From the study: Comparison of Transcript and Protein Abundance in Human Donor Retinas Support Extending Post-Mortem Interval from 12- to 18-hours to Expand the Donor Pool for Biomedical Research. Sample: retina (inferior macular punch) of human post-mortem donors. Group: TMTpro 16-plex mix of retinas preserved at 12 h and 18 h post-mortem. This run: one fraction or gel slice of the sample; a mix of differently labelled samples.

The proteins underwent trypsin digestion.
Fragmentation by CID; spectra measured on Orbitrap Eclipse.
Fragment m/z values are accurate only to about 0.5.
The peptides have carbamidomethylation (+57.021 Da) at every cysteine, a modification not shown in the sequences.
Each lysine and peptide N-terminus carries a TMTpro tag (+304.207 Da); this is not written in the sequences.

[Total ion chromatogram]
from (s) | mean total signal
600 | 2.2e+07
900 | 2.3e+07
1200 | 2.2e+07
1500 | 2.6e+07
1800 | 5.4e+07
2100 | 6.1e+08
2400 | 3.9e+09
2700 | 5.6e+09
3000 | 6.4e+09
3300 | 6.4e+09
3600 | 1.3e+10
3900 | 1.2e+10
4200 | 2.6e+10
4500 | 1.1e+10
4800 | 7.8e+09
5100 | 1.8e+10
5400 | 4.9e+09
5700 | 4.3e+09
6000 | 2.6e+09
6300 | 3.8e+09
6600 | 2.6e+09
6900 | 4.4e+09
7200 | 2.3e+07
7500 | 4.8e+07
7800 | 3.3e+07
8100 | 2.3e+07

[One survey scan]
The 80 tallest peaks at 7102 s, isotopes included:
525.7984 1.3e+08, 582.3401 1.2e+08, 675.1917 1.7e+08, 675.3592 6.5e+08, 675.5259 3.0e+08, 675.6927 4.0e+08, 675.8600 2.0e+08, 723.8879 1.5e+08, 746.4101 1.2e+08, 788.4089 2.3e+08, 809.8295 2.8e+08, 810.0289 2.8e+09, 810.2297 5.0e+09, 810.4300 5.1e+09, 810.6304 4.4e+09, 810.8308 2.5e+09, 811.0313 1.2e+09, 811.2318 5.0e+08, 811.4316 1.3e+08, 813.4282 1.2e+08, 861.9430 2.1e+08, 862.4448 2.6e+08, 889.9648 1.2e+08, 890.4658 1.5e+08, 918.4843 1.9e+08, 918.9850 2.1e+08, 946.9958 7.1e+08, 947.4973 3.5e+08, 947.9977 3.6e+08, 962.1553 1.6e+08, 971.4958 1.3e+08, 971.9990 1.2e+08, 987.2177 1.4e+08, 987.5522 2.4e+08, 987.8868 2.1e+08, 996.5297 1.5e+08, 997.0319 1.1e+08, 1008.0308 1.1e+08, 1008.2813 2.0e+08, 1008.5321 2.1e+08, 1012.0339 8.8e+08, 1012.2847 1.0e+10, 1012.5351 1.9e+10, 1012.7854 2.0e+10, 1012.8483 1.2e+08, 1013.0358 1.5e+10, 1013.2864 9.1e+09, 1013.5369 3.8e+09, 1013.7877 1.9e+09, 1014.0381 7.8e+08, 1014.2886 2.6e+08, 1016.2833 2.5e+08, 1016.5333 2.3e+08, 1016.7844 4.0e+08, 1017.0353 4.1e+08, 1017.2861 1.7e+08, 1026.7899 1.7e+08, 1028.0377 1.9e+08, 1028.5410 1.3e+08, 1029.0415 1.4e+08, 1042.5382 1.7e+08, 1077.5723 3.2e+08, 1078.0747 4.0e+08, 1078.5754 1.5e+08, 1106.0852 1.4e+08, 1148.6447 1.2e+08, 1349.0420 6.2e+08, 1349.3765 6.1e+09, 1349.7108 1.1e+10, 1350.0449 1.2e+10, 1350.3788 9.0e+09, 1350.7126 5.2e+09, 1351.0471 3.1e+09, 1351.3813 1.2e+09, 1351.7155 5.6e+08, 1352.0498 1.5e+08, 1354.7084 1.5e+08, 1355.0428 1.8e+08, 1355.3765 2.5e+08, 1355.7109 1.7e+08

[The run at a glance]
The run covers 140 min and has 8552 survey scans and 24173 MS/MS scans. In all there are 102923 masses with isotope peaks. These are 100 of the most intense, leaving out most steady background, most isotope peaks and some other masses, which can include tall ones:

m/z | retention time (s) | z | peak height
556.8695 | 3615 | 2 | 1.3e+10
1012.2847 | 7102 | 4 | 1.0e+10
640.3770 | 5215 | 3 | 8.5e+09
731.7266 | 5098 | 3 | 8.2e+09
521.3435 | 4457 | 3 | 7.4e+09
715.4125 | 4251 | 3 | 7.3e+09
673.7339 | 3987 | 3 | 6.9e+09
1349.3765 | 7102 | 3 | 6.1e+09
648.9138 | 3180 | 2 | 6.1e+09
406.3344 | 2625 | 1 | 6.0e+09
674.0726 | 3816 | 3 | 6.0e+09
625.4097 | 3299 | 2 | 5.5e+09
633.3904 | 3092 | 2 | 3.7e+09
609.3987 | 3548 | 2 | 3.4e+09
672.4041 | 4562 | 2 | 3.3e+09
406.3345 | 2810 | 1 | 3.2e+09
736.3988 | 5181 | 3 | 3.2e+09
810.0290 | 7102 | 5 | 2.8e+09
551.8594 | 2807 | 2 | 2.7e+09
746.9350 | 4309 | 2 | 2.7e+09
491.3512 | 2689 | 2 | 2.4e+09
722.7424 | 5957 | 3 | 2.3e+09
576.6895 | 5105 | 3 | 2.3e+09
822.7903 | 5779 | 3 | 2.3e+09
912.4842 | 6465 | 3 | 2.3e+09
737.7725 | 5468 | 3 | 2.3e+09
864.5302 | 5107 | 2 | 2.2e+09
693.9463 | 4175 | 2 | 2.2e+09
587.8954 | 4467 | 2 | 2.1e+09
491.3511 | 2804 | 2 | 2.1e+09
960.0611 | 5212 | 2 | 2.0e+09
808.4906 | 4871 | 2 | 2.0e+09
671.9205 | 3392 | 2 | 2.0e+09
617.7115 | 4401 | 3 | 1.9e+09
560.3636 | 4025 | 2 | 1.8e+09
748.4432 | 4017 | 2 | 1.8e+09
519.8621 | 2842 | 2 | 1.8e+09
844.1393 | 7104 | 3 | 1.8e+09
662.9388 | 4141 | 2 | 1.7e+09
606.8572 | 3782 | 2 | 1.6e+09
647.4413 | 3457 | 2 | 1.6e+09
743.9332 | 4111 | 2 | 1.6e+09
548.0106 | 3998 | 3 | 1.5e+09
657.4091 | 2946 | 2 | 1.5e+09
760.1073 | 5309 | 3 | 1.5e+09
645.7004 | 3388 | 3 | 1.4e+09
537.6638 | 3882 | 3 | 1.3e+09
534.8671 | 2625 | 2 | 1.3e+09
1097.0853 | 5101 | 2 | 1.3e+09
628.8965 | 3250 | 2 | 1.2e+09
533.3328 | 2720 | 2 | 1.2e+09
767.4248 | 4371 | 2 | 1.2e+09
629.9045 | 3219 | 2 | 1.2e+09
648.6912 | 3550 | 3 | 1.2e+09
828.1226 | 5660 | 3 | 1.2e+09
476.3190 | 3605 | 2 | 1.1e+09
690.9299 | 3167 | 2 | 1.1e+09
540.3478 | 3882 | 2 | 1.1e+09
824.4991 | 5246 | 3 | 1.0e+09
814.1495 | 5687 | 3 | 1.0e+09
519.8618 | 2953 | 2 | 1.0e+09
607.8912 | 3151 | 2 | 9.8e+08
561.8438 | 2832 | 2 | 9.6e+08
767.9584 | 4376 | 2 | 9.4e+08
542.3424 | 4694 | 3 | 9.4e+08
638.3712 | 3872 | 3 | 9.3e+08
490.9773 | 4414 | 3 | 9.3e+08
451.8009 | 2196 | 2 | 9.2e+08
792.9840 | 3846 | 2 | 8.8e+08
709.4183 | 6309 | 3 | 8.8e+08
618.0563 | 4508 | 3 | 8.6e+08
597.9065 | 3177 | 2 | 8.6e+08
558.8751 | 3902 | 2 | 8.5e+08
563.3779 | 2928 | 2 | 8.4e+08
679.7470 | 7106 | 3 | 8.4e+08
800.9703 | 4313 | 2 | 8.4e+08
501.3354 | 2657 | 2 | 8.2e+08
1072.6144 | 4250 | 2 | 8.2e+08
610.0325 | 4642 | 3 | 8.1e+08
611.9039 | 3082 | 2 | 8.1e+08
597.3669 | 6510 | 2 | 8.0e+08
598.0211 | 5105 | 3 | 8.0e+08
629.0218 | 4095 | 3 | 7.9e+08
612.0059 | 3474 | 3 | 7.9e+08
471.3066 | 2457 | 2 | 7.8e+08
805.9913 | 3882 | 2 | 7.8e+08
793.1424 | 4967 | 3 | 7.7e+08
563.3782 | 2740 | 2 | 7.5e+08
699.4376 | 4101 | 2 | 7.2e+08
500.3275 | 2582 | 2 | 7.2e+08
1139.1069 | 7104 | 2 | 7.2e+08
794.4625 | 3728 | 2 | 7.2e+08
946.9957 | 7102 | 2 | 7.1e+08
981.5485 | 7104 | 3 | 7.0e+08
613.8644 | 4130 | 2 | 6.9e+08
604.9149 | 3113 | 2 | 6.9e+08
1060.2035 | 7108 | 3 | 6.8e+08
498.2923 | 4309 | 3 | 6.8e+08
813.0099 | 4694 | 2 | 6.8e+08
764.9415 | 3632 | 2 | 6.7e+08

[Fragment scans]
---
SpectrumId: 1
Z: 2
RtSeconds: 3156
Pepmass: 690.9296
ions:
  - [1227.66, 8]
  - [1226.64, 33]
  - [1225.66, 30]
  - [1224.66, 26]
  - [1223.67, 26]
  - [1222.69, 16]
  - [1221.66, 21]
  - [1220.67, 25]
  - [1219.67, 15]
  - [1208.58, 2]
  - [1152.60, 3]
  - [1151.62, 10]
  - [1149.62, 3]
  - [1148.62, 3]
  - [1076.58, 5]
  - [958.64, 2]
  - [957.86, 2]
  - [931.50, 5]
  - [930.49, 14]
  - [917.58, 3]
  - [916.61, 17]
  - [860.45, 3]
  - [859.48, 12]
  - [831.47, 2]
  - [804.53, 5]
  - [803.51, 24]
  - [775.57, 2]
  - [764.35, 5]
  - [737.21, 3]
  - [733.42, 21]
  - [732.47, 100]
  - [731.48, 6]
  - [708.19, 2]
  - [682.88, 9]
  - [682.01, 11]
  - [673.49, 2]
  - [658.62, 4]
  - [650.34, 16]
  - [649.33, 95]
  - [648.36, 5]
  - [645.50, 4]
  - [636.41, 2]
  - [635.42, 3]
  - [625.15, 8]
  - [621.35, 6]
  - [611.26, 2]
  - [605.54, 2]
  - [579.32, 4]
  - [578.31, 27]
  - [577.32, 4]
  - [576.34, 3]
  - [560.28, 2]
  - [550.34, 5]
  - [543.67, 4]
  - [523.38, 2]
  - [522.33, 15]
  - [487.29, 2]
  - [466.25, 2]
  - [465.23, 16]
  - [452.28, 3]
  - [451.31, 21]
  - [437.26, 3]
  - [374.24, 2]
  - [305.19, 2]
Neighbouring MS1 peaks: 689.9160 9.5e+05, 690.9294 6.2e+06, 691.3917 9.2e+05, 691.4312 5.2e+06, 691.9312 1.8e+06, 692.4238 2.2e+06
Peak assignments:
451.31: y1
522.33: y2
635.42: y3
732.47: y4
803.51: y5
916.61: y6
465.23: b1
578.31: b2
649.33: b3
859.48: b5
930.49: b6
560.28: b2-H2O
437.26: a1
550.34: a2
621.35: a3
831.47: a5
682.01: precursor-H2O++
452.28: y1 M+1
466.25: b1 M+1
523.38: y2 M+1
579.32: b2 M+1
650.34: b3 M+1
733.42: y4 M+1
804.53: y5 M+1
860.45: b5 M+1
917.58: y6 M+1
931.50: b6 M+1
Suggested sequence: CLAPLAK (99%)

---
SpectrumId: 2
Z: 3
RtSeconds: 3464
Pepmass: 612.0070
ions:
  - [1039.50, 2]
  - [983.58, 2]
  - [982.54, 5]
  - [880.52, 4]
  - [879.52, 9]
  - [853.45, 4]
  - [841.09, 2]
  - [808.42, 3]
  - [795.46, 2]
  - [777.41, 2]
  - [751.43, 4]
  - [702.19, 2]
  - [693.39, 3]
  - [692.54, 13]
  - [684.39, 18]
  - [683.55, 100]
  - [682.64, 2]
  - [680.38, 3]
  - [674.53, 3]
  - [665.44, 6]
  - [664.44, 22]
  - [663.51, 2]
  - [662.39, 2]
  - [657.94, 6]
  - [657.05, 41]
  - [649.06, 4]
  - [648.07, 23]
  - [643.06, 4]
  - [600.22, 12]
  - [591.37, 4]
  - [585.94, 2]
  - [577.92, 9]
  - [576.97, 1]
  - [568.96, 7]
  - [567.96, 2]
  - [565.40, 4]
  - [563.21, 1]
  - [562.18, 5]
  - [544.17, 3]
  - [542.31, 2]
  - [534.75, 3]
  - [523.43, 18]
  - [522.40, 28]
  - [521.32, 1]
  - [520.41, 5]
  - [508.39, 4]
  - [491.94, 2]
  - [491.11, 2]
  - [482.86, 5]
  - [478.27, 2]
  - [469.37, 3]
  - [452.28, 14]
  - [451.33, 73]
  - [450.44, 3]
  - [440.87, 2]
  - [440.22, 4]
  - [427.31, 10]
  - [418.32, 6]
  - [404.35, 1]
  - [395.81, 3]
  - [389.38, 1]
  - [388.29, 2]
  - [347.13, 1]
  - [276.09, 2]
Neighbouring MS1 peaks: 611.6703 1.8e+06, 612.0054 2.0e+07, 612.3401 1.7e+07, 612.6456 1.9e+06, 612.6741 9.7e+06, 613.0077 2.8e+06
Peak assignments:
451.33: y1
522.40: y2
680.38: y4
795.46: y5
478.27: y6++
418.32: b1
565.40: b2
664.44: b3
751.43: b4
808.42: b5
879.52: b6
520.41: b7++
577.92: b8++
657.05: b10++
692.54: b11++
591.37: y3-H2O
662.39: y4-H2O
777.41: y5-H2O
648.07: b10-H2O++
683.55: b11-H2O++
452.28: y1 M+1
665.44: b3 M+1
880.52: b6 M+1
Suggested sequence: LFVSGACDASAK (99%)

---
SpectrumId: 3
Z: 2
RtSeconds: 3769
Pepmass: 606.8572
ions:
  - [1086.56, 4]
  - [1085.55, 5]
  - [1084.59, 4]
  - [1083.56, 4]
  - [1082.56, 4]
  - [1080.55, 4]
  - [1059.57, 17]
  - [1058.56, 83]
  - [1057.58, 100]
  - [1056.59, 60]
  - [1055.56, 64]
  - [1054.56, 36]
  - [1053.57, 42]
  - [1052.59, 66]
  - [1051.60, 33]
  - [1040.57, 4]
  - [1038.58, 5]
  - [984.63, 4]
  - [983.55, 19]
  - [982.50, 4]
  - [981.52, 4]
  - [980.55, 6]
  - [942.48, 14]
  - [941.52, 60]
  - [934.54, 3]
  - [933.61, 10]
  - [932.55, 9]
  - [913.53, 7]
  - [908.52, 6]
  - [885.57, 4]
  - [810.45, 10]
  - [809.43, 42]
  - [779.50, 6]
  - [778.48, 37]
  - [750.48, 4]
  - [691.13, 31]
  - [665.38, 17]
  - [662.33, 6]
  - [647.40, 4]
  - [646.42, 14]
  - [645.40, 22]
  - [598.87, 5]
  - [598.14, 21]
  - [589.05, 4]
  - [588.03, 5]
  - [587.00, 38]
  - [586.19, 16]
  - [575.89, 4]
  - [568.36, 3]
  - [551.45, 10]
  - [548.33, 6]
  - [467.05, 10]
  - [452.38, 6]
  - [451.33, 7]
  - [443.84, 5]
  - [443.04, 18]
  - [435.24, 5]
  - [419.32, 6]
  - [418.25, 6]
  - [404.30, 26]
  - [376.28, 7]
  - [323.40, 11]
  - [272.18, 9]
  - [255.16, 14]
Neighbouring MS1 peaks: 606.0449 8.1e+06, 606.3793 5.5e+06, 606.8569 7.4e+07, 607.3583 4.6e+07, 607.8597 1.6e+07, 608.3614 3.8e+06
Peak assignments:
272.18: y2
435.24: y3
548.33: y4
662.33: y5
809.43: y6
404.30: b1
551.45: b2
665.38: b3
778.48: b4
941.52: b5
1038.58: b6
255.16: y2-NH3
418.25: y3-NH3
645.40: y5-NH3
376.28: a1
750.48: a4
913.53: a5
598.14: precursor-H2O++
779.50: b4 M+1
810.45: y6 M+1
942.48: b5 M+1
Suggested sequence: VFNLYPR (99%)

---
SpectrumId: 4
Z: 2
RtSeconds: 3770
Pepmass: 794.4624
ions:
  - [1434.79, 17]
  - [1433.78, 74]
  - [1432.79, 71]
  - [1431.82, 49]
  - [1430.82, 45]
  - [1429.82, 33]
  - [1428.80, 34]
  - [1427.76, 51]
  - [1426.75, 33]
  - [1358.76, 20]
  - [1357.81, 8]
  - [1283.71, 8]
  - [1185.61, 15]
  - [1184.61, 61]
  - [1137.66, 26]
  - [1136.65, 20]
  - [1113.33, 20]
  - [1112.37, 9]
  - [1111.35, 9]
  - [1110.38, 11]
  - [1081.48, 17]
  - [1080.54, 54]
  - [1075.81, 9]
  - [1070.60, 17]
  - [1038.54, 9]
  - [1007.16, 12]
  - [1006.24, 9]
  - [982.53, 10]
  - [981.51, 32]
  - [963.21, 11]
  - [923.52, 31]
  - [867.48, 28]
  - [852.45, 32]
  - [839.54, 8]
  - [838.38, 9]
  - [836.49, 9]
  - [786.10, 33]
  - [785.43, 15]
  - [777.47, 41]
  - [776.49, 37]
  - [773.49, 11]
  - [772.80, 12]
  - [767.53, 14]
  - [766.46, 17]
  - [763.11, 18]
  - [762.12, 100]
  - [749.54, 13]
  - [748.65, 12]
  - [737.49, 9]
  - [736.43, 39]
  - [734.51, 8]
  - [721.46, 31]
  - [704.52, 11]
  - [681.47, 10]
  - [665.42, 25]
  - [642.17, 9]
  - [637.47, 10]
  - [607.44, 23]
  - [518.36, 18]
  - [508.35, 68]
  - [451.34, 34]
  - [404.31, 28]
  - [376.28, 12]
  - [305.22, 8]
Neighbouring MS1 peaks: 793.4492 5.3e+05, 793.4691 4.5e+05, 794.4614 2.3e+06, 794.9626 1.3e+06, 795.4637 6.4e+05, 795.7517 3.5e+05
Peak assignments:
451.34: y1
508.35: y2
607.44: y3
721.46: y4
852.45: y5
923.52: y6
1070.60: y7
1184.61: y8
404.31: b1
518.36: b2
665.42: b3
736.43: b4
867.48: b5
981.51: b6
1080.54: b7
1137.66: b8
376.28: a1
637.47: a3
785.43: precursor-H2O++
737.49: b4 M+1
982.53: b6 M+1
1081.48: b7 M+1
1185.61: y8 M+1
Suggested sequence: VNFAMNVGK (99%)

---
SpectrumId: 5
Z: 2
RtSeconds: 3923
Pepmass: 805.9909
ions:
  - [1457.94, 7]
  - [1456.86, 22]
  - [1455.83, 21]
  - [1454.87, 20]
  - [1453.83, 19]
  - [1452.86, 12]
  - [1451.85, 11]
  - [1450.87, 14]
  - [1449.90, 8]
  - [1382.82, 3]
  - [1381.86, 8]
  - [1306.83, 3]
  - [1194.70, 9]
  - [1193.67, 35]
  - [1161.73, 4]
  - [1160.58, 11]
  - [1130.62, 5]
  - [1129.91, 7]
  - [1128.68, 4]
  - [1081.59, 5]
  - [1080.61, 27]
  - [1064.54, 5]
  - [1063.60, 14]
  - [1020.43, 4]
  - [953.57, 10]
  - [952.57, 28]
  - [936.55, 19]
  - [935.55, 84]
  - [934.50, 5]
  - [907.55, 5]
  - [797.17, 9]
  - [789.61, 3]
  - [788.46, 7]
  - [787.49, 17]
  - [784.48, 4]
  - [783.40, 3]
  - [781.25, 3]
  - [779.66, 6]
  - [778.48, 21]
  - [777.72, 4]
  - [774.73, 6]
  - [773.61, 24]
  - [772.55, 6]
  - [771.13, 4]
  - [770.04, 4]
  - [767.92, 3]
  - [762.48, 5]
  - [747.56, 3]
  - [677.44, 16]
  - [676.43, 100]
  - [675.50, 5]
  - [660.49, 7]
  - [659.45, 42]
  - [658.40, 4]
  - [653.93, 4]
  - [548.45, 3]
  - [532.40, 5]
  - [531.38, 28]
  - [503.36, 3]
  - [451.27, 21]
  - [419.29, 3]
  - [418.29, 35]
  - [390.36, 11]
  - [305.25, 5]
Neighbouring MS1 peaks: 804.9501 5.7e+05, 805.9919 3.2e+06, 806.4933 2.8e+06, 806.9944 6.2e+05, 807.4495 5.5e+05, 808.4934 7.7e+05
Peak assignments:
451.27: y1
676.43: y3
952.57: y5
1080.61: y6
1193.67: y7
418.29: b1
531.38: b2
659.45: b3
935.55: b5
1160.58: b7
658.40: y3-H2O
787.49: y4-H2O
934.50: y5-H2O
1063.60: y6-NH3
390.36: a1
503.36: a2
778.48: a4
907.55: a5
797.17: precursor-H2O++
419.29: b1 M+1
532.40: b2 M+1
660.49: b3 M+1
677.44: y3 M+1
936.55: b5 M+1
953.57: y5 M+1
1064.54: y6-NH3 M+1
1081.59: y6 M+1
1161.73: b7 M+1
1194.70: y7 M+1
Suggested sequence: LIQFEPQK (98%)

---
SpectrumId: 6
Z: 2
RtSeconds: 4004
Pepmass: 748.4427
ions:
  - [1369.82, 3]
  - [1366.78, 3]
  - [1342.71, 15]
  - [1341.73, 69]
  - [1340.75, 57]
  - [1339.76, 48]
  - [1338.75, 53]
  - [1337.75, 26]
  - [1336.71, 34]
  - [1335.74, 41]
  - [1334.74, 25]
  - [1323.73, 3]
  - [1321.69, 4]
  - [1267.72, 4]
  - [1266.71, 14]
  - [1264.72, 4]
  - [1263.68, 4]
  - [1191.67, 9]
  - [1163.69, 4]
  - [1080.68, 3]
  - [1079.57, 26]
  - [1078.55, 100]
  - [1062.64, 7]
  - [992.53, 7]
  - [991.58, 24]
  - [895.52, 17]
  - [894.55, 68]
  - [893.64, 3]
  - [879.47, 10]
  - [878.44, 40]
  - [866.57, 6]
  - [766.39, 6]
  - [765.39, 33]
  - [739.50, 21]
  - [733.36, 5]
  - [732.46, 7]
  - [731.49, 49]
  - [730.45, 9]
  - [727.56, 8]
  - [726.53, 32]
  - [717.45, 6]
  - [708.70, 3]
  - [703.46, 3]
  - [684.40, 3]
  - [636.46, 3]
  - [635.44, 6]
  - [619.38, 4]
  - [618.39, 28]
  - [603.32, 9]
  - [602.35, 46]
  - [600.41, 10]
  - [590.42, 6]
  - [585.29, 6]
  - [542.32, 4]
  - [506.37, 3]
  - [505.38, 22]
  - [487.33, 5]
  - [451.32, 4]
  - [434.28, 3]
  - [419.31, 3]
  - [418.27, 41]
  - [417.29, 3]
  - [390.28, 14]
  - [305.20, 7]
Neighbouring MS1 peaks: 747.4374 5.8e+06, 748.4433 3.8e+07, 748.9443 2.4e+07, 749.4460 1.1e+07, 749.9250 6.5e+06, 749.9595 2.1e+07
Peak assignments:
434.28: y4
602.35: y6
765.39: y7
878.44: y8
1078.55: y10
418.27: b1
618.39: b3
731.49: b4
894.55: b5
1062.64: b7
1163.69: b8
1264.72: b9
1321.69: b10
417.29: y4-NH3
585.29: y6-NH3
600.41: b3-H2O
390.28: a1
590.42: a3
703.46: a4
866.57: a5
505.38: b2 or y5
991.58: y9 or b6
739.50: precursor-H2O++
419.31: b1 M+1
603.32: y6 M+1
619.38: b3 M+1
732.46: b4 M+1
766.39: y7 M+1
879.47: y8 M+1
895.52: b5 M+1
1079.57: y10 M+1
Suggested sequence: LSILYPATTGR (99%)

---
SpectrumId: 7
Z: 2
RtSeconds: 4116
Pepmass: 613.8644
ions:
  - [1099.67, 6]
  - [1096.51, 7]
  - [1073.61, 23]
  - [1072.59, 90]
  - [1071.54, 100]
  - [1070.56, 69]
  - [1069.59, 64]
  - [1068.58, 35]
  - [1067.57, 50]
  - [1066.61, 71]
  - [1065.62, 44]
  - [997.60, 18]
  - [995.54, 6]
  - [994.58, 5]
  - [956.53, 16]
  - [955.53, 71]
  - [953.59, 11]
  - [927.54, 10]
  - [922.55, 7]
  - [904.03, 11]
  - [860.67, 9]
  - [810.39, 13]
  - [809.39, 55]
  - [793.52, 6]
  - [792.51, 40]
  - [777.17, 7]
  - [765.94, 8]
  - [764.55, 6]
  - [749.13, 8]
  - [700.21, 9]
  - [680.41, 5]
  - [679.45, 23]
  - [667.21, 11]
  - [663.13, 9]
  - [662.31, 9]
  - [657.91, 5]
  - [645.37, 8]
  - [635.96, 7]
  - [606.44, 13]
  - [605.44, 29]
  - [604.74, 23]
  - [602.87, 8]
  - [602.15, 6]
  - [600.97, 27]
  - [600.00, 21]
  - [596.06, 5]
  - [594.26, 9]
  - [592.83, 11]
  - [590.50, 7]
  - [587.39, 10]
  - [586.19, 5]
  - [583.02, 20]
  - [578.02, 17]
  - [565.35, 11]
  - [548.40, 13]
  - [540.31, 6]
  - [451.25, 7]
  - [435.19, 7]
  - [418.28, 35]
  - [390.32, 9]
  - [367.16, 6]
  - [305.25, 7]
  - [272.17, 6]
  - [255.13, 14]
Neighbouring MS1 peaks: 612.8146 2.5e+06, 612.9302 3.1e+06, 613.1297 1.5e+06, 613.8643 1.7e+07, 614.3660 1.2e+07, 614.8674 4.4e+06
Peak assignments:
272.17: y2
435.19: y3
548.40: y4
662.31: y5
809.39: y6
418.28: b1
565.35: b2
679.45: b3
792.51: b4
955.53: b5
255.13: y2-NH3
645.37: y5-NH3
390.32: a1
764.55: a4
927.54: a5
604.74: precursor-H2O++
680.41: b3 M+1
793.52: b4 M+1
810.39: y6 M+1
956.53: b5 M+1
Suggested sequence: IFNLYPR (95%)

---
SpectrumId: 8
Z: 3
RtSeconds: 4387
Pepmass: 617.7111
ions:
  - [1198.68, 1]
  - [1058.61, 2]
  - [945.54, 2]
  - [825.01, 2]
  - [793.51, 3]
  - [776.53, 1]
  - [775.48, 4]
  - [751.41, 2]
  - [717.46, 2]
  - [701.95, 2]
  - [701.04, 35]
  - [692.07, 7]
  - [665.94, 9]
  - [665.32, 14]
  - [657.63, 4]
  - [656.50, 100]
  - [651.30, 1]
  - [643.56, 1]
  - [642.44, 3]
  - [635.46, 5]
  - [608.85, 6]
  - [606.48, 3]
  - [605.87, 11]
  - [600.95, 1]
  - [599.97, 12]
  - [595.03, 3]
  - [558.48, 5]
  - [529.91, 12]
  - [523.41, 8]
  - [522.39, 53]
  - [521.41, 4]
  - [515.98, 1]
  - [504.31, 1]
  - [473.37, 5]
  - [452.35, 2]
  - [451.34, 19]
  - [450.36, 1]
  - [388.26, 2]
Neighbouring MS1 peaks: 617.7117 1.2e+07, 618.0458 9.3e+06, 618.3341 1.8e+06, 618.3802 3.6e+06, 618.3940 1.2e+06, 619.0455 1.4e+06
Peak assignments:
451.34: y1
522.39: y2
635.46: y3
793.51: y5
717.46: b4
945.54: b6
1058.61: b7
529.91: b7++
558.48: b8++
608.85: b9++
665.32: b10++
701.04: b11++
775.48: y5-H2O
599.97: b9-H2O++
656.50: b10-H2O++
692.07: b11-H2O++
452.35: y1 M+1
523.41: y2 M+1
776.53: y5-H2O M+1
Suggested sequence: ADLINNLGTIAK (99%)

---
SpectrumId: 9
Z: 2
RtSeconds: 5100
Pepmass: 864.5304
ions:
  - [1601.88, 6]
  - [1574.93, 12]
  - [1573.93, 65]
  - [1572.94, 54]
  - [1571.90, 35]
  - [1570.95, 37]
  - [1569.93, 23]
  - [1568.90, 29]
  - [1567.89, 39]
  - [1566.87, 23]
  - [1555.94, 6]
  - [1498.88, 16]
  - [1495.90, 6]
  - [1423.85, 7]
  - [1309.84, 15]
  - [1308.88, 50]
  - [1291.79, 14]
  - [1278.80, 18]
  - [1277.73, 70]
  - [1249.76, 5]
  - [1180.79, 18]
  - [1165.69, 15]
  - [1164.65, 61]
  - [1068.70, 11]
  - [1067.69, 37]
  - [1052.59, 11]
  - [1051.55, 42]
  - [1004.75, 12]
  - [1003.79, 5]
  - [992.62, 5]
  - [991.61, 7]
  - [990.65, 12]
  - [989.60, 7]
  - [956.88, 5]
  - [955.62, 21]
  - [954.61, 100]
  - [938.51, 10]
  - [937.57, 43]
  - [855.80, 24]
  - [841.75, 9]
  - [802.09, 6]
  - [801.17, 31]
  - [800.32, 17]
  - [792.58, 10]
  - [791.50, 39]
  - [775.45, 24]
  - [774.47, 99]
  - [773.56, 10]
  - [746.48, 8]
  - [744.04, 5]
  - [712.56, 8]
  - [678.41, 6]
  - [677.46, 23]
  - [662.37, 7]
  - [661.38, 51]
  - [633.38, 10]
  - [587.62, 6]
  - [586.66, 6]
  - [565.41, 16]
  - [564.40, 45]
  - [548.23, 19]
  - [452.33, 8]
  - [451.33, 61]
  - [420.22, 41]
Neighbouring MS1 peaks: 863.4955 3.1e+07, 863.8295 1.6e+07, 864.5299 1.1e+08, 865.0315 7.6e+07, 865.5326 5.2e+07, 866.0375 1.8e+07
Peak assignments:
451.33: y1
564.40: y2
677.46: y3
791.50: y4
954.61: y5
1067.69: y6
1180.79: y7
1308.88: y8
420.22: b1
548.23: b2
661.38: b3
774.47: b4
937.57: b5
1051.55: b6
1164.65: b7
1277.73: b8
773.56: y4-H2O
1291.79: y8-NH3
633.38: a3
746.48: a4
1249.76: a8
855.80: precursor-H2O++
452.33: y1 M+1
565.41: y2 M+1
662.37: b3 M+1
678.41: y3 M+1
775.45: b4 M+1
792.58: y4 M+1
938.51: b5 M+1
955.62: y5 M+1
1052.59: b6 M+1
1068.70: y6 M+1
1165.69: b7 M+1
1278.80: b8 M+1
1309.84: y8 M+1
Suggested sequence: DQLIYNLLK (99%)

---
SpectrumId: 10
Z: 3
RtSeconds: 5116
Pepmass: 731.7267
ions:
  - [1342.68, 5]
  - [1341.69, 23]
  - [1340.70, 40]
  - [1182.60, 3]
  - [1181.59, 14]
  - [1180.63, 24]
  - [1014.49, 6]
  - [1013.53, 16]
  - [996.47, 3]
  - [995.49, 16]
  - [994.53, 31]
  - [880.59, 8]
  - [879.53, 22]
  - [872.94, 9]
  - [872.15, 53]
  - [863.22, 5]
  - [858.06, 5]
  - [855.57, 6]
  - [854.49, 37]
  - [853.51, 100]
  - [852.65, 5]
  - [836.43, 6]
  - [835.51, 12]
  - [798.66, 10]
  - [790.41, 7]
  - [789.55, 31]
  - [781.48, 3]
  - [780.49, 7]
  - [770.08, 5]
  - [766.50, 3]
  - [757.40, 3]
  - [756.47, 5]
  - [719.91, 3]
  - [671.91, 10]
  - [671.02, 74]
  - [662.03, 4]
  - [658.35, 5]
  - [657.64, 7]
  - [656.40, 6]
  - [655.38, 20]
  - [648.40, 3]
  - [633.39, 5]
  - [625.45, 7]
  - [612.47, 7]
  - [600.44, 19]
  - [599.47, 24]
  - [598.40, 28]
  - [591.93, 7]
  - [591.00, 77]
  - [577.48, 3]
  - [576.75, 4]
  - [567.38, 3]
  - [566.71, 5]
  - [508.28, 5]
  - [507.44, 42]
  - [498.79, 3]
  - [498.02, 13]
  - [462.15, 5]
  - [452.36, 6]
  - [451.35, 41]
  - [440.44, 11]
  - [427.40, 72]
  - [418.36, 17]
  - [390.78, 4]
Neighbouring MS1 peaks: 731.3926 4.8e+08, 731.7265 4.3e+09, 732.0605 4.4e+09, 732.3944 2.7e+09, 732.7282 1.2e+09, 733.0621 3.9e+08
Peak assignments:
451.35: y1
598.40: y2
655.38: y3
756.47: y4
853.51: y5
427.40: y5++
1013.53: y6
507.44: y6++
633.39: b3
780.49: b4
879.53: b5
440.44: b5++
994.53: b6
498.02: b6++
1180.63: b7
591.00: b7++
1340.70: b8
671.02: b8++
770.08: b10++
798.66: b11++
872.15: b12++
835.51: y5-H2O
789.55: b11-H2O++
452.36: y1 M+1
656.40: y3 M+1
757.40: y4 M+1
781.48: b4 M+1
836.43: y5-H2O M+1
854.49: y5 M+1
880.59: b5 M+1
995.49: b6 M+1
1014.49: y6 M+1
1181.59: b7 M+1
1341.69: b8 M+1
Suggested sequence: SIQFVDWCPTGFK (99%)

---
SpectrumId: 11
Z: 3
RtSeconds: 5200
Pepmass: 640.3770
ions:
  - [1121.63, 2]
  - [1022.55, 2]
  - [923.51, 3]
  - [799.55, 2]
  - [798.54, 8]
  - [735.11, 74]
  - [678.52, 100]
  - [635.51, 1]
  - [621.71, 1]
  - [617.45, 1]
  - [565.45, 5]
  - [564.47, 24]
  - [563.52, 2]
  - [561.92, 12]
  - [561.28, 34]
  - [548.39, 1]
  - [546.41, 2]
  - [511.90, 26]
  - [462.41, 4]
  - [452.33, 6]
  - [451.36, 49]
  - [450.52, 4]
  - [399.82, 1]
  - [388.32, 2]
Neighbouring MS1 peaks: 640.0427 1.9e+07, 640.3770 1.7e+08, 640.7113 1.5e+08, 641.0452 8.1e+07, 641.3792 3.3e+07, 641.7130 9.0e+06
Peak assignments:
451.36: y1
564.47: y2
635.51: y3
798.54: y4
923.51: b6
462.41: b6++
1022.55: b7
511.90: b7++
1121.63: b8
561.28: b8++
678.52: b10++
735.11: b11++
546.41: y2-H2O
617.45: y3-H2O
452.33: y1 M+1
565.45: y2 M+1
799.55: y4 M+1
Suggested sequence: TVTAMDVVYALK (99%)

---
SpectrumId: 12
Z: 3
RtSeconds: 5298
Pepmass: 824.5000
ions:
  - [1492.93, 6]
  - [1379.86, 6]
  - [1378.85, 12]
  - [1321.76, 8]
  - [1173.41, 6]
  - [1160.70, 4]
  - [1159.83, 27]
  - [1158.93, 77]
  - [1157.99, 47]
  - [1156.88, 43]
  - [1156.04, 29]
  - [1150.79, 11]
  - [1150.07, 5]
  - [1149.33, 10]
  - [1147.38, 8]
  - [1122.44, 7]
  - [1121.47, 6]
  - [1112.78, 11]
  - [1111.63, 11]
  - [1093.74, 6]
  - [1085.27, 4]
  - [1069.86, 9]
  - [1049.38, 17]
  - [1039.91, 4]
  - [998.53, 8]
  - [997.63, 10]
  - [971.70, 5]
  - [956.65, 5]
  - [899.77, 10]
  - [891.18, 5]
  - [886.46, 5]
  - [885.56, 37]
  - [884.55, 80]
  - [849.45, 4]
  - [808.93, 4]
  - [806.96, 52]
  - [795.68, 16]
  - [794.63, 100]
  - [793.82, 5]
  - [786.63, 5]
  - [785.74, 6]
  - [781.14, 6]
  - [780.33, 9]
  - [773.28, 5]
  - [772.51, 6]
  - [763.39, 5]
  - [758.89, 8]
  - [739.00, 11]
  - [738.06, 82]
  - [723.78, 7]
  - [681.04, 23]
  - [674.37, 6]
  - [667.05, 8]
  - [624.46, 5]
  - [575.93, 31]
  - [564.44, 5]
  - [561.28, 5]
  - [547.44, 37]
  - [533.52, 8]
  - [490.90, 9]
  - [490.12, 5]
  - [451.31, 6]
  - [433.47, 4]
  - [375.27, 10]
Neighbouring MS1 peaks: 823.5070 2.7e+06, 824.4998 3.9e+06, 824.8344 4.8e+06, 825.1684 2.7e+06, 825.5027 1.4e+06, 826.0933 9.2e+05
Peak assignments:
375.27: y3
561.28: y5
674.37: y6
884.55: y8
997.63: y9
1111.63: y10
1321.76: y12
1378.85: y13
1093.74: b5
547.44: b5++
1150.79: b6
575.93: b6++
624.46: b7++
738.06: b9++
794.63: b10++
899.77: b12++
1049.38: b15++
1149.33: b17++
490.90: b4++ or y9-NH3++
681.04: b8++ or y13-H2O++
885.56: y8 M+1
998.53: y9 M+1
1379.86: y13 M+1
Suggested sequence: KEGGLGPLNIPLLADVTR (99%)

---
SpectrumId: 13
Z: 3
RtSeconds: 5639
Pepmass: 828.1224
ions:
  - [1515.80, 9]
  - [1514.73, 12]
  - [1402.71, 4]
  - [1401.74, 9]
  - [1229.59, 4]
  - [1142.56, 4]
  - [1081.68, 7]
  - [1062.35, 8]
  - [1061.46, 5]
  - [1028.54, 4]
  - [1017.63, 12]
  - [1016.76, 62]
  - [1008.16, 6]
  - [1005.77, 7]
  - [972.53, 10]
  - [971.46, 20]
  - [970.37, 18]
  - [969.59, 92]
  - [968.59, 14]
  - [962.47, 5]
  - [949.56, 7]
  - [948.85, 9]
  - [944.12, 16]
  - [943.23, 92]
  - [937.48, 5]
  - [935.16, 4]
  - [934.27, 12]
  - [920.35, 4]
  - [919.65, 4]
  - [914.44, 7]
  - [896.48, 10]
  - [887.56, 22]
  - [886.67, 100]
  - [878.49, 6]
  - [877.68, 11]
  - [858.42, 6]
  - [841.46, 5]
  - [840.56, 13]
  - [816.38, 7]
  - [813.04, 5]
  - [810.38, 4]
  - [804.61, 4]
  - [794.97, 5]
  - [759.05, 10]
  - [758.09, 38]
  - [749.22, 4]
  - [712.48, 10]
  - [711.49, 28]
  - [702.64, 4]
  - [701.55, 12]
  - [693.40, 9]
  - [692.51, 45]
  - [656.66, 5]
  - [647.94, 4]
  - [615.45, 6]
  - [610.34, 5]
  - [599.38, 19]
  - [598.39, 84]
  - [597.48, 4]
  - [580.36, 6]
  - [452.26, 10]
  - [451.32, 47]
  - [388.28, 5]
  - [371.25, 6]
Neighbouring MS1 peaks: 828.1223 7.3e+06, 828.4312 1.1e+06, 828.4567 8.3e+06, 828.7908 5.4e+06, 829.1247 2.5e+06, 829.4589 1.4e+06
Peak assignments:
451.32: y1
598.39: y2
711.49: y3
840.56: y4
968.59: y5
1081.68: y6
610.34: b3
858.42: b5
971.46: b6
1028.54: b7
1142.56: b8
1229.59: b9
615.45: b9++
1401.74: b11
701.55: b11++
1514.73: b12
758.09: b12++
943.23: b15++
1016.76: b16++
580.36: y2-H2O
692.51: b11-H2O++
934.27: b15-H2O++
877.68: b14-H2O++ or y13-H2O++
886.67: y13++ or b14++
599.38: y2 M+1
712.48: y3 M+1
841.46: y4 M+1
1402.71: b11 M+1
1515.80: b12 M+1
Suggested sequence: M[Oxidation]SATFIGNSTAIQELFK (60%); alternatively MSSTFIGNSTAIQELFK (30%); alternatively M[Oxidation]ASTFIGNSTAIQELFK (10%)
More than one peptide fits the precursor and some of the fragments.

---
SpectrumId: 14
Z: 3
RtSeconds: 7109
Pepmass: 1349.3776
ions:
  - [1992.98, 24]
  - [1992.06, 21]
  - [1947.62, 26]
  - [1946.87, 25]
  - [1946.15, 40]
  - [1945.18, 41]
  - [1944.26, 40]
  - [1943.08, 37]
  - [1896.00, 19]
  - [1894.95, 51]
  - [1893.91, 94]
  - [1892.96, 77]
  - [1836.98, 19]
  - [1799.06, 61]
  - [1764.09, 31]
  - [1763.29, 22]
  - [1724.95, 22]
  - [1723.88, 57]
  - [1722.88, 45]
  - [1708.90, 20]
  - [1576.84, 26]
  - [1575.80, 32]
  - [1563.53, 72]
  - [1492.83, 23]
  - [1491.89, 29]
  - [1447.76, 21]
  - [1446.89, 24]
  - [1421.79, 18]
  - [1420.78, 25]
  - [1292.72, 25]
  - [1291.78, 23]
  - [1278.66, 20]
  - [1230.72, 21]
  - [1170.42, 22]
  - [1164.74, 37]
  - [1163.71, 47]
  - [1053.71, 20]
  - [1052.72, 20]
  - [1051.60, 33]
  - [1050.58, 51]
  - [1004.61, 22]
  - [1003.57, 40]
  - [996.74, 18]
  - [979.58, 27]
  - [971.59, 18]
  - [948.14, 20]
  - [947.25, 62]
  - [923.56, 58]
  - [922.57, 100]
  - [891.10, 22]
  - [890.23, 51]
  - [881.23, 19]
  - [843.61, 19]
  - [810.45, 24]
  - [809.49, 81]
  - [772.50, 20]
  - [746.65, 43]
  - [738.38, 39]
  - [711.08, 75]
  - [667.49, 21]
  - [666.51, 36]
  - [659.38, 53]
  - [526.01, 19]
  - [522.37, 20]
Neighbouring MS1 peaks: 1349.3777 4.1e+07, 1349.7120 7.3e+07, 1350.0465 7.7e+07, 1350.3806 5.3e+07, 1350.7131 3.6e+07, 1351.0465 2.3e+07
Peak assignments:
522.37: y2
659.38: y3
772.50: y4
843.61: y5
1003.57: y6
1230.72: y8
666.51: y9++
1446.89: y10
1575.80: y11
1722.88: y12
1892.96: y14
947.25: y14++
1992.06: y15
996.74: y15++
1170.42: y18++
738.38: b4
809.49: b5
922.57: b6
979.58: b7
1050.58: b8
526.01: b8++
1163.71: b9
1291.78: b10
1420.78: b11
711.08: b11++
1491.89: b12
971.59: b16++
1763.29: b30++
810.45: b5 M+1
923.56: b6 M+1
1004.61: y6 M+1
1051.60: b8 M+1
1164.74: b9 M+1
1421.79: b11 M+1
1447.76: y10 M+1
1492.83: b12 M+1
1576.84: y11 M+1
1723.88: y12 M+1
1893.91: y14 M+1
1992.98: y15 M+1
Suggested sequence: FQSAAIGALQEASEAYLVGLFEDTNLCAIHAK (99%)

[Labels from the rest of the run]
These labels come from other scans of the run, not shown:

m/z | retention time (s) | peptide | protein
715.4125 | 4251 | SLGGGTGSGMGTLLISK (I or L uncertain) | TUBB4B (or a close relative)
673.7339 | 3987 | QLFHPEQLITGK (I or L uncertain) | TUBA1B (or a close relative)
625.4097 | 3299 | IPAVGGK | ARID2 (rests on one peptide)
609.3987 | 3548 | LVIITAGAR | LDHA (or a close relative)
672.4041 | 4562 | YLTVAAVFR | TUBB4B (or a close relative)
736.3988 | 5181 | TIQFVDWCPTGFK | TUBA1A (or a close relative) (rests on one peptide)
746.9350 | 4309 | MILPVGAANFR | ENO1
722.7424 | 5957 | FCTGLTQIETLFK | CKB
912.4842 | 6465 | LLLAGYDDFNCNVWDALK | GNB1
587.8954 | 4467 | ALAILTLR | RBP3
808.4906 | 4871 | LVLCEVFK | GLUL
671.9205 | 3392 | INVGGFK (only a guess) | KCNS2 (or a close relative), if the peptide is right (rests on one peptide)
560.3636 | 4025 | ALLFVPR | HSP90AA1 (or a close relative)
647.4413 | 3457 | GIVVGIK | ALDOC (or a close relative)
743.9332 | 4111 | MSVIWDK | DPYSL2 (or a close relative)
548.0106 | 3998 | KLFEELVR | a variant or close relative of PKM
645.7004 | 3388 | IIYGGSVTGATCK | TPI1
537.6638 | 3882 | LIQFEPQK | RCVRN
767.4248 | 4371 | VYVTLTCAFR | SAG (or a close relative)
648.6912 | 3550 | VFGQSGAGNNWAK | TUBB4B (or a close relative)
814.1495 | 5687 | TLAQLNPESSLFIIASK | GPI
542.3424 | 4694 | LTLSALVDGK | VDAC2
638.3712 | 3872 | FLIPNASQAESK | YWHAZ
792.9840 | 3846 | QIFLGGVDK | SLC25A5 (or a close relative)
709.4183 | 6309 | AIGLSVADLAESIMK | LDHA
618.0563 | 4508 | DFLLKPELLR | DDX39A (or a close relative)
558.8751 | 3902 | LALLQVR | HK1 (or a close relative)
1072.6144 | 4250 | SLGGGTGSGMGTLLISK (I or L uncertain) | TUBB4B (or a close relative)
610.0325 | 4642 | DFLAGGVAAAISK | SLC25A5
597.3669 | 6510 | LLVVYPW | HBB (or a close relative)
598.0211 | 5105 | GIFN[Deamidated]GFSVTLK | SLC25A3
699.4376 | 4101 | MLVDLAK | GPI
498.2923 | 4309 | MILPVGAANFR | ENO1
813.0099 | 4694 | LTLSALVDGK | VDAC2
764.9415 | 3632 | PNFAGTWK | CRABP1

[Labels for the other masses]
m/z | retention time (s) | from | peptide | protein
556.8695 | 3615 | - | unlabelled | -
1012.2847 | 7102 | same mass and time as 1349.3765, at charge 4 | FQSAAIGALQEASEAYLVGLFEDTNLCAIHAK | H3-3A
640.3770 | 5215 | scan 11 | TVTAMDVVYALK | H4C1
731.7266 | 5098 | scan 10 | SIQFVDWCPTGFK | TUBA1B (or a close relative)
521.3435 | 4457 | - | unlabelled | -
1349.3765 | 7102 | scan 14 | FQSAAIGALQEASEAYLVGLFEDTNLCAIHAK | H3-3A
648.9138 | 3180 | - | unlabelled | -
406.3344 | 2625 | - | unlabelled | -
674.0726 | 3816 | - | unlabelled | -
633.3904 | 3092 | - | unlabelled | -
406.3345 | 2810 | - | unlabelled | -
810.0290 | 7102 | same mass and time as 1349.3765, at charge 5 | FQSAAIGALQEASEAYLVGLFEDTNLCAIHAK | H3-3A
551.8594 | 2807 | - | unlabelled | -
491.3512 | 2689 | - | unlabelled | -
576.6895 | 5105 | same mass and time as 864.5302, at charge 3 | DQLIYNLLK | LDHA
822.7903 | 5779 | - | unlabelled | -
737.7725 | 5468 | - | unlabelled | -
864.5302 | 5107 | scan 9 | DQLIYNLLK | LDHA
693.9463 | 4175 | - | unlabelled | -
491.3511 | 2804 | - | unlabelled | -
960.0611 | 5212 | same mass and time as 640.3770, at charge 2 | TVTAMDVVYALK | H4C1
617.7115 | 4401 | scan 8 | ADLINNLGTIAK | HSP90AA1 (or a close relative)
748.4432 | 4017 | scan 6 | LSILYPATTGR | PRDX6
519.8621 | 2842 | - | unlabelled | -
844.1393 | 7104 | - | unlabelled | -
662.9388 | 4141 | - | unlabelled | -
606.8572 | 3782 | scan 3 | VFNLYPR | DPYSL2
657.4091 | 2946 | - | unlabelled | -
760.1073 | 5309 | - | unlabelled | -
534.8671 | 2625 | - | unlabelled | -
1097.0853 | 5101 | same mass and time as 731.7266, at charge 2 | SIQFVDWCPTGFK | TUBA1B (or a close relative)
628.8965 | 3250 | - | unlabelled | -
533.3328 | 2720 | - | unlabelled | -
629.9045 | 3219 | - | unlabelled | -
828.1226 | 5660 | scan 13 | M[Oxidation]SATFIGNSTAIQELFK (uncertain) | TUBB4B (or a close relative), if the peptide is right
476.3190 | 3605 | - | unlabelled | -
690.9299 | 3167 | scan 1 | CLAPLAK | GAPDH (or a close relative)
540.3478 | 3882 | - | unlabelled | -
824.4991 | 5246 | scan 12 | KEGGLGPLNIPLLADVTR | PRDX2
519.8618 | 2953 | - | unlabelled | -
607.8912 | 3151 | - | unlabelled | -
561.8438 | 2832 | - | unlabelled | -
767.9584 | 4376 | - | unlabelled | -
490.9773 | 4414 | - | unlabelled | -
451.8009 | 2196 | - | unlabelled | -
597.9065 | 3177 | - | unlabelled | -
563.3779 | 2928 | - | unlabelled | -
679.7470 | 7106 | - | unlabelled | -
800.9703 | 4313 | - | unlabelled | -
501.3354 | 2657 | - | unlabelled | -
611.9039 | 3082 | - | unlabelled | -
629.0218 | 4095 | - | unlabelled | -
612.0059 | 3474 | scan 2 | LFVSGACDASAK | GNB1
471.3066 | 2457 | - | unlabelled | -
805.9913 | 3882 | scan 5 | LIQFEPQK | RCVRN
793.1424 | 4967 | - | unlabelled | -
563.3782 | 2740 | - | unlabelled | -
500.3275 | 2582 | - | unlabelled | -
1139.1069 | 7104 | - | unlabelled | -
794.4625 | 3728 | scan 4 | VNFAMNVGK | PKM
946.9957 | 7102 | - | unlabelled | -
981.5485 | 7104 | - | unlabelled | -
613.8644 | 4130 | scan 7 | IFNLYPR | DPYSL3 (or a close relative)
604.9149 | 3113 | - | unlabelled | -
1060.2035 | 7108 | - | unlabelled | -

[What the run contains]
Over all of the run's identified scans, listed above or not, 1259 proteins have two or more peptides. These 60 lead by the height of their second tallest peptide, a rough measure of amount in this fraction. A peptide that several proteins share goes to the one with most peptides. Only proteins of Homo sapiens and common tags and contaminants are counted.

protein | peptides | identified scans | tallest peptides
Tubulin alpha-1B chain (TUBA1B, P68363) (or a close relative) | 25 | 50 | 8.2e+09 6.9e+09 5.9e+09
Tubulin beta-4B chain (TUBB4B, P68371) (or a close relative) | 42 | 97 | 7.3e+09 3.3e+09 2.2e+09
L-lactate dehydrogenase A chain (LDHA, P00338) | 14 | 30 | 3.4e+09 2.2e+09 8.8e+08
Heat shock protein HSP 90-alpha (HSP90AA1, P07900) (or a close relative) | 9 | 11 | 1.9e+09 1.8e+09 2.4e+07
Dihydropyrimidinase-related protein 2 (DPYSL2, Q16555) | 9 | 20 | 1.6e+09 1.6e+09 3.8e+08
ADP/ATP translocase 2 (SLC25A5, P05141) | 11 | 45 | 8.8e+08 8.1e+08 3.0e+08
Guanine nucleotide-binding protein G(I)/G(S)/G(T) subunit beta-1 (GNB1, P62873) | 6 | 26 | 2.3e+09 7.9e+08 2.4e+08
Pyruvate kinase PKM (PKM, P14618) | 12 | 31 | 1.5e+09 7.2e+08 1.1e+08
Glucose-6-phosphate isomerase (GPI, P06744) | 13 | 20 | 1.0e+09 7.2e+08 5.7e+08
Creatine kinase B-type (CKB, P12277) | 18 | 32 | 2.3e+09 6.3e+08 3.9e+07
Glyceraldehyde-3-phosphate dehydrogenase (GAPDH, P04406) | 20 | 36 | 1.1e+09 5.8e+08 3.5e+08
Sodium/potassium-transporting ATPase subunit alpha-3 (ATP1A3, P13637) | 8 | 12 | 3.0e+09 5.7e+08 1.2e+08
Parkinson disease protein 7 (PARK7, Q99497) | 5 | 9 | 6.2e+08 5.5e+08 1.0e+07
Recoverin (RCVRN, P35243) | 7 | 11 | 1.3e+09 5.4e+08 1.4e+08
Histone H3.3 (H3-3A, P84243) | 10 | 28 | 6.1e+09 5.3e+08 8.7e+07
Histone H2B type 3-B (H2BC26, Q8N257) (or a close relative) | 7 | 33 | 1.6e+10 4.8e+08 1.9e+08
Alpha-enolase (ENO1, P06733) | 15 | 28 | 2.7e+09 4.1e+08 2.6e+08
Hemoglobin subunit beta (HBB, P68871) | 7 | 12 | 8.0e+08 3.9e+08 8.7e+07
Retinol-binding protein 3 (RBP3, P10745) | 23 | 45 | 2.1e+09 3.7e+08 2.1e+08
Phosphoglycerate kinase 1 (PGK1, P00558) | 12 | 18 | 5.6e+08 3.7e+08 2.8e+08
RNA-binding motif protein, X chromosome (RBMX, P38159) | 3 | 3 | 4.5e+08 3.7e+08 1.3e+05
Hexokinase-1 (HK1, P19367) | 11 | 14 | 8.5e+08 3.6e+08 2.4e+08
Elongation factor 1-alpha 1 (EEF1A1, P68104) (or a close relative) | 13 | 29 | 4.2e+08 3.4e+08 7.1e+07
S-arrestin (SAG, P10523) | 17 | 38 | 1.2e+09 3.1e+08 1.0e+08
Creatine kinase U-type, mitochondrial (CKMT1A, P12532) | 3 | 4 | 3.8e+08 3.1e+08 1.2e+08
Heat shock cognate 71 kDa protein (HSPA8, P11142) | 12 | 22 | 3.2e+08 2.8e+08 7.0e+07
60 kDa heat shock protein, mitochondrial (HSPD1, P10809) | 8 | 14 | 3.3e+08 2.6e+08 1.7e+08
Peroxiredoxin-6 (PRDX6, P30041) | 6 | 44 | 1.8e+09 2.5e+08 2.7e+07
N(G),N(G)-dimethylarginine dimethylaminohydrolase 1 (DDAH1, O94760) | 7 | 8 | 4.0e+08 2.5e+08 2.3e+08
Retinoschisin (RS1, O15537) | 4 | 5 | 6.3e+08 2.5e+08 1.5e+07
Glutathione S-transferase Mu 3 (GSTM3, P21266) | 7 | 8 | 1.2e+09 2.4e+08 1.7e+08
Microtubule-associated protein 1B (MAP1B, P46821) | 19 | 22 | 5.6e+08 2.3e+08 2.1e+08
ATP-dependent 6-phosphofructokinase, muscle type (PFKM, P08237) | 9 | 11 | 3.5e+08 2.3e+08 3.7e+07
Dihydropyrimidinase-related protein 1 (CRMP1, Q14194) | 6 | 14 | 2.9e+08 2.2e+08 1.3e+07
Lactoylglutathione lyase (GLO1, Q04760) | 3 | 4 | 4.1e+08 2.2e+08 1.2e+07
ATP synthase peripheral stalk subunit OSCP, mitochondrial (ATP5PO, P48047) | 4 | 6 | 4.1e+08 2.1e+08 9.4e+07
Glutathione S-transferase P (GSTP1, P09211) | 6 | 13 | 6.7e+08 2.0e+08 1.6e+08
Synaptic vesicle membrane protein VAT-1 homolog-like (VAT1L, Q9HCJ6) | 4 | 6 | 5.4e+08 2.0e+08 9.3e+05
Poly(rC)-binding protein 2 (PCBP2, Q15366) | 4 | 4 | 3.5e+08 1.9e+08 1.3e+07
Vesicle-fusing ATPase (NSF, P46459) | 11 | 17 | 5.6e+08 1.7e+08 3.6e+07
Heat shock 70 kDa protein 4 (HSPA4, P34932) | 5 | 7 | 2.4e+08 1.7e+08 1.1e+08
Spectrin alpha chain, non-erythrocytic 1 (SPTAN1, Q13813) | 15 | 20 | 1.8e+08 1.6e+08 8.6e+07
ATP synthase F(1) complex subunit beta, mitochondrial (ATP5F1B, P06576) | 6 | 19 | 4.1e+08 1.6e+08 9.1e+06
Heterogeneous nuclear ribonucleoprotein U (HNRNPU, Q00839) | 12 | 17 | 1.9e+08 1.6e+08 9.4e+07
Non-selective voltage-gated ion channel VDAC2 (VDAC2, P45880) | 5 | 9 | 9.4e+08 1.6e+08 5.6e+07
Triosephosphate isomerase (TPI1, P60174) | 9 | 25 | 1.4e+09 1.5e+08 5.2e+06
Spectrin beta chain, non-erythrocytic 1 (SPTBN1, Q01082) | 9 | 11 | 1.7e+08 1.5e+08 1.5e+08
Citrate synthase, mitochondrial (CS, O75390) | 5 | 7 | 1.6e+08 1.5e+08 3.6e+07
Alcohol dehydrogenase class-3 (ADH5, P11766) | 4 | 5 | 2.4e+08 1.5e+08 2.7e+07
Guanine nucleotide-binding protein G(I)/G(S)/G(T) subunit beta-3 (GNB3, P16520) | 8 | 22 | 2.5e+08 1.4e+08 1.3e+08
Albumin (ALB, P02768) | 20 | 42 | 2.0e+08 1.3e+08 6.3e+07
Core histone macro-H2A.1 (MACROH2A1, O75367) | 9 | 11 | 2.2e+08 1.3e+08 7.7e+07
NADH-ubiquinone oxidoreductase 75 kDa subunit, mitochondrial (NDUFS1, P28331) | 9 | 9 | 1.9e+08 1.3e+08 1.6e+07
Glycogen phosphorylase, liver form (PYGL, P06737) | 5 | 9 | 2.2e+08 1.3e+08 4.1e+07
Glycogen debranching enzyme (AGL, P35573) | 15 | 17 | 1.6e+08 1.2e+08 5.2e+07
Dihydropyrimidinase-related protein 3 (DPYSL3, Q14195) | 7 | 8 | 6.9e+08 1.2e+08 9.6e+07
Clathrin heavy chain 1 (CLTC, Q00610) | 17 | 23 | 1.4e+08 1.1e+08 1.1e+08
Non-selective voltage-gated ion channel VDAC1 (VDAC1, P21796) | 4 | 20 | 2.6e+08 1.1e+08 2.2e+07
Vimentin (VIM, P08670) | 11 | 15 | 1.2e+08 1.1e+08 4.6e+07
V-type proton ATPase 116 kDa subunit a 1 (ATP6V0A1, Q93050) | 6 | 7 | 1.9e+08 1.1e+08 5.1e+07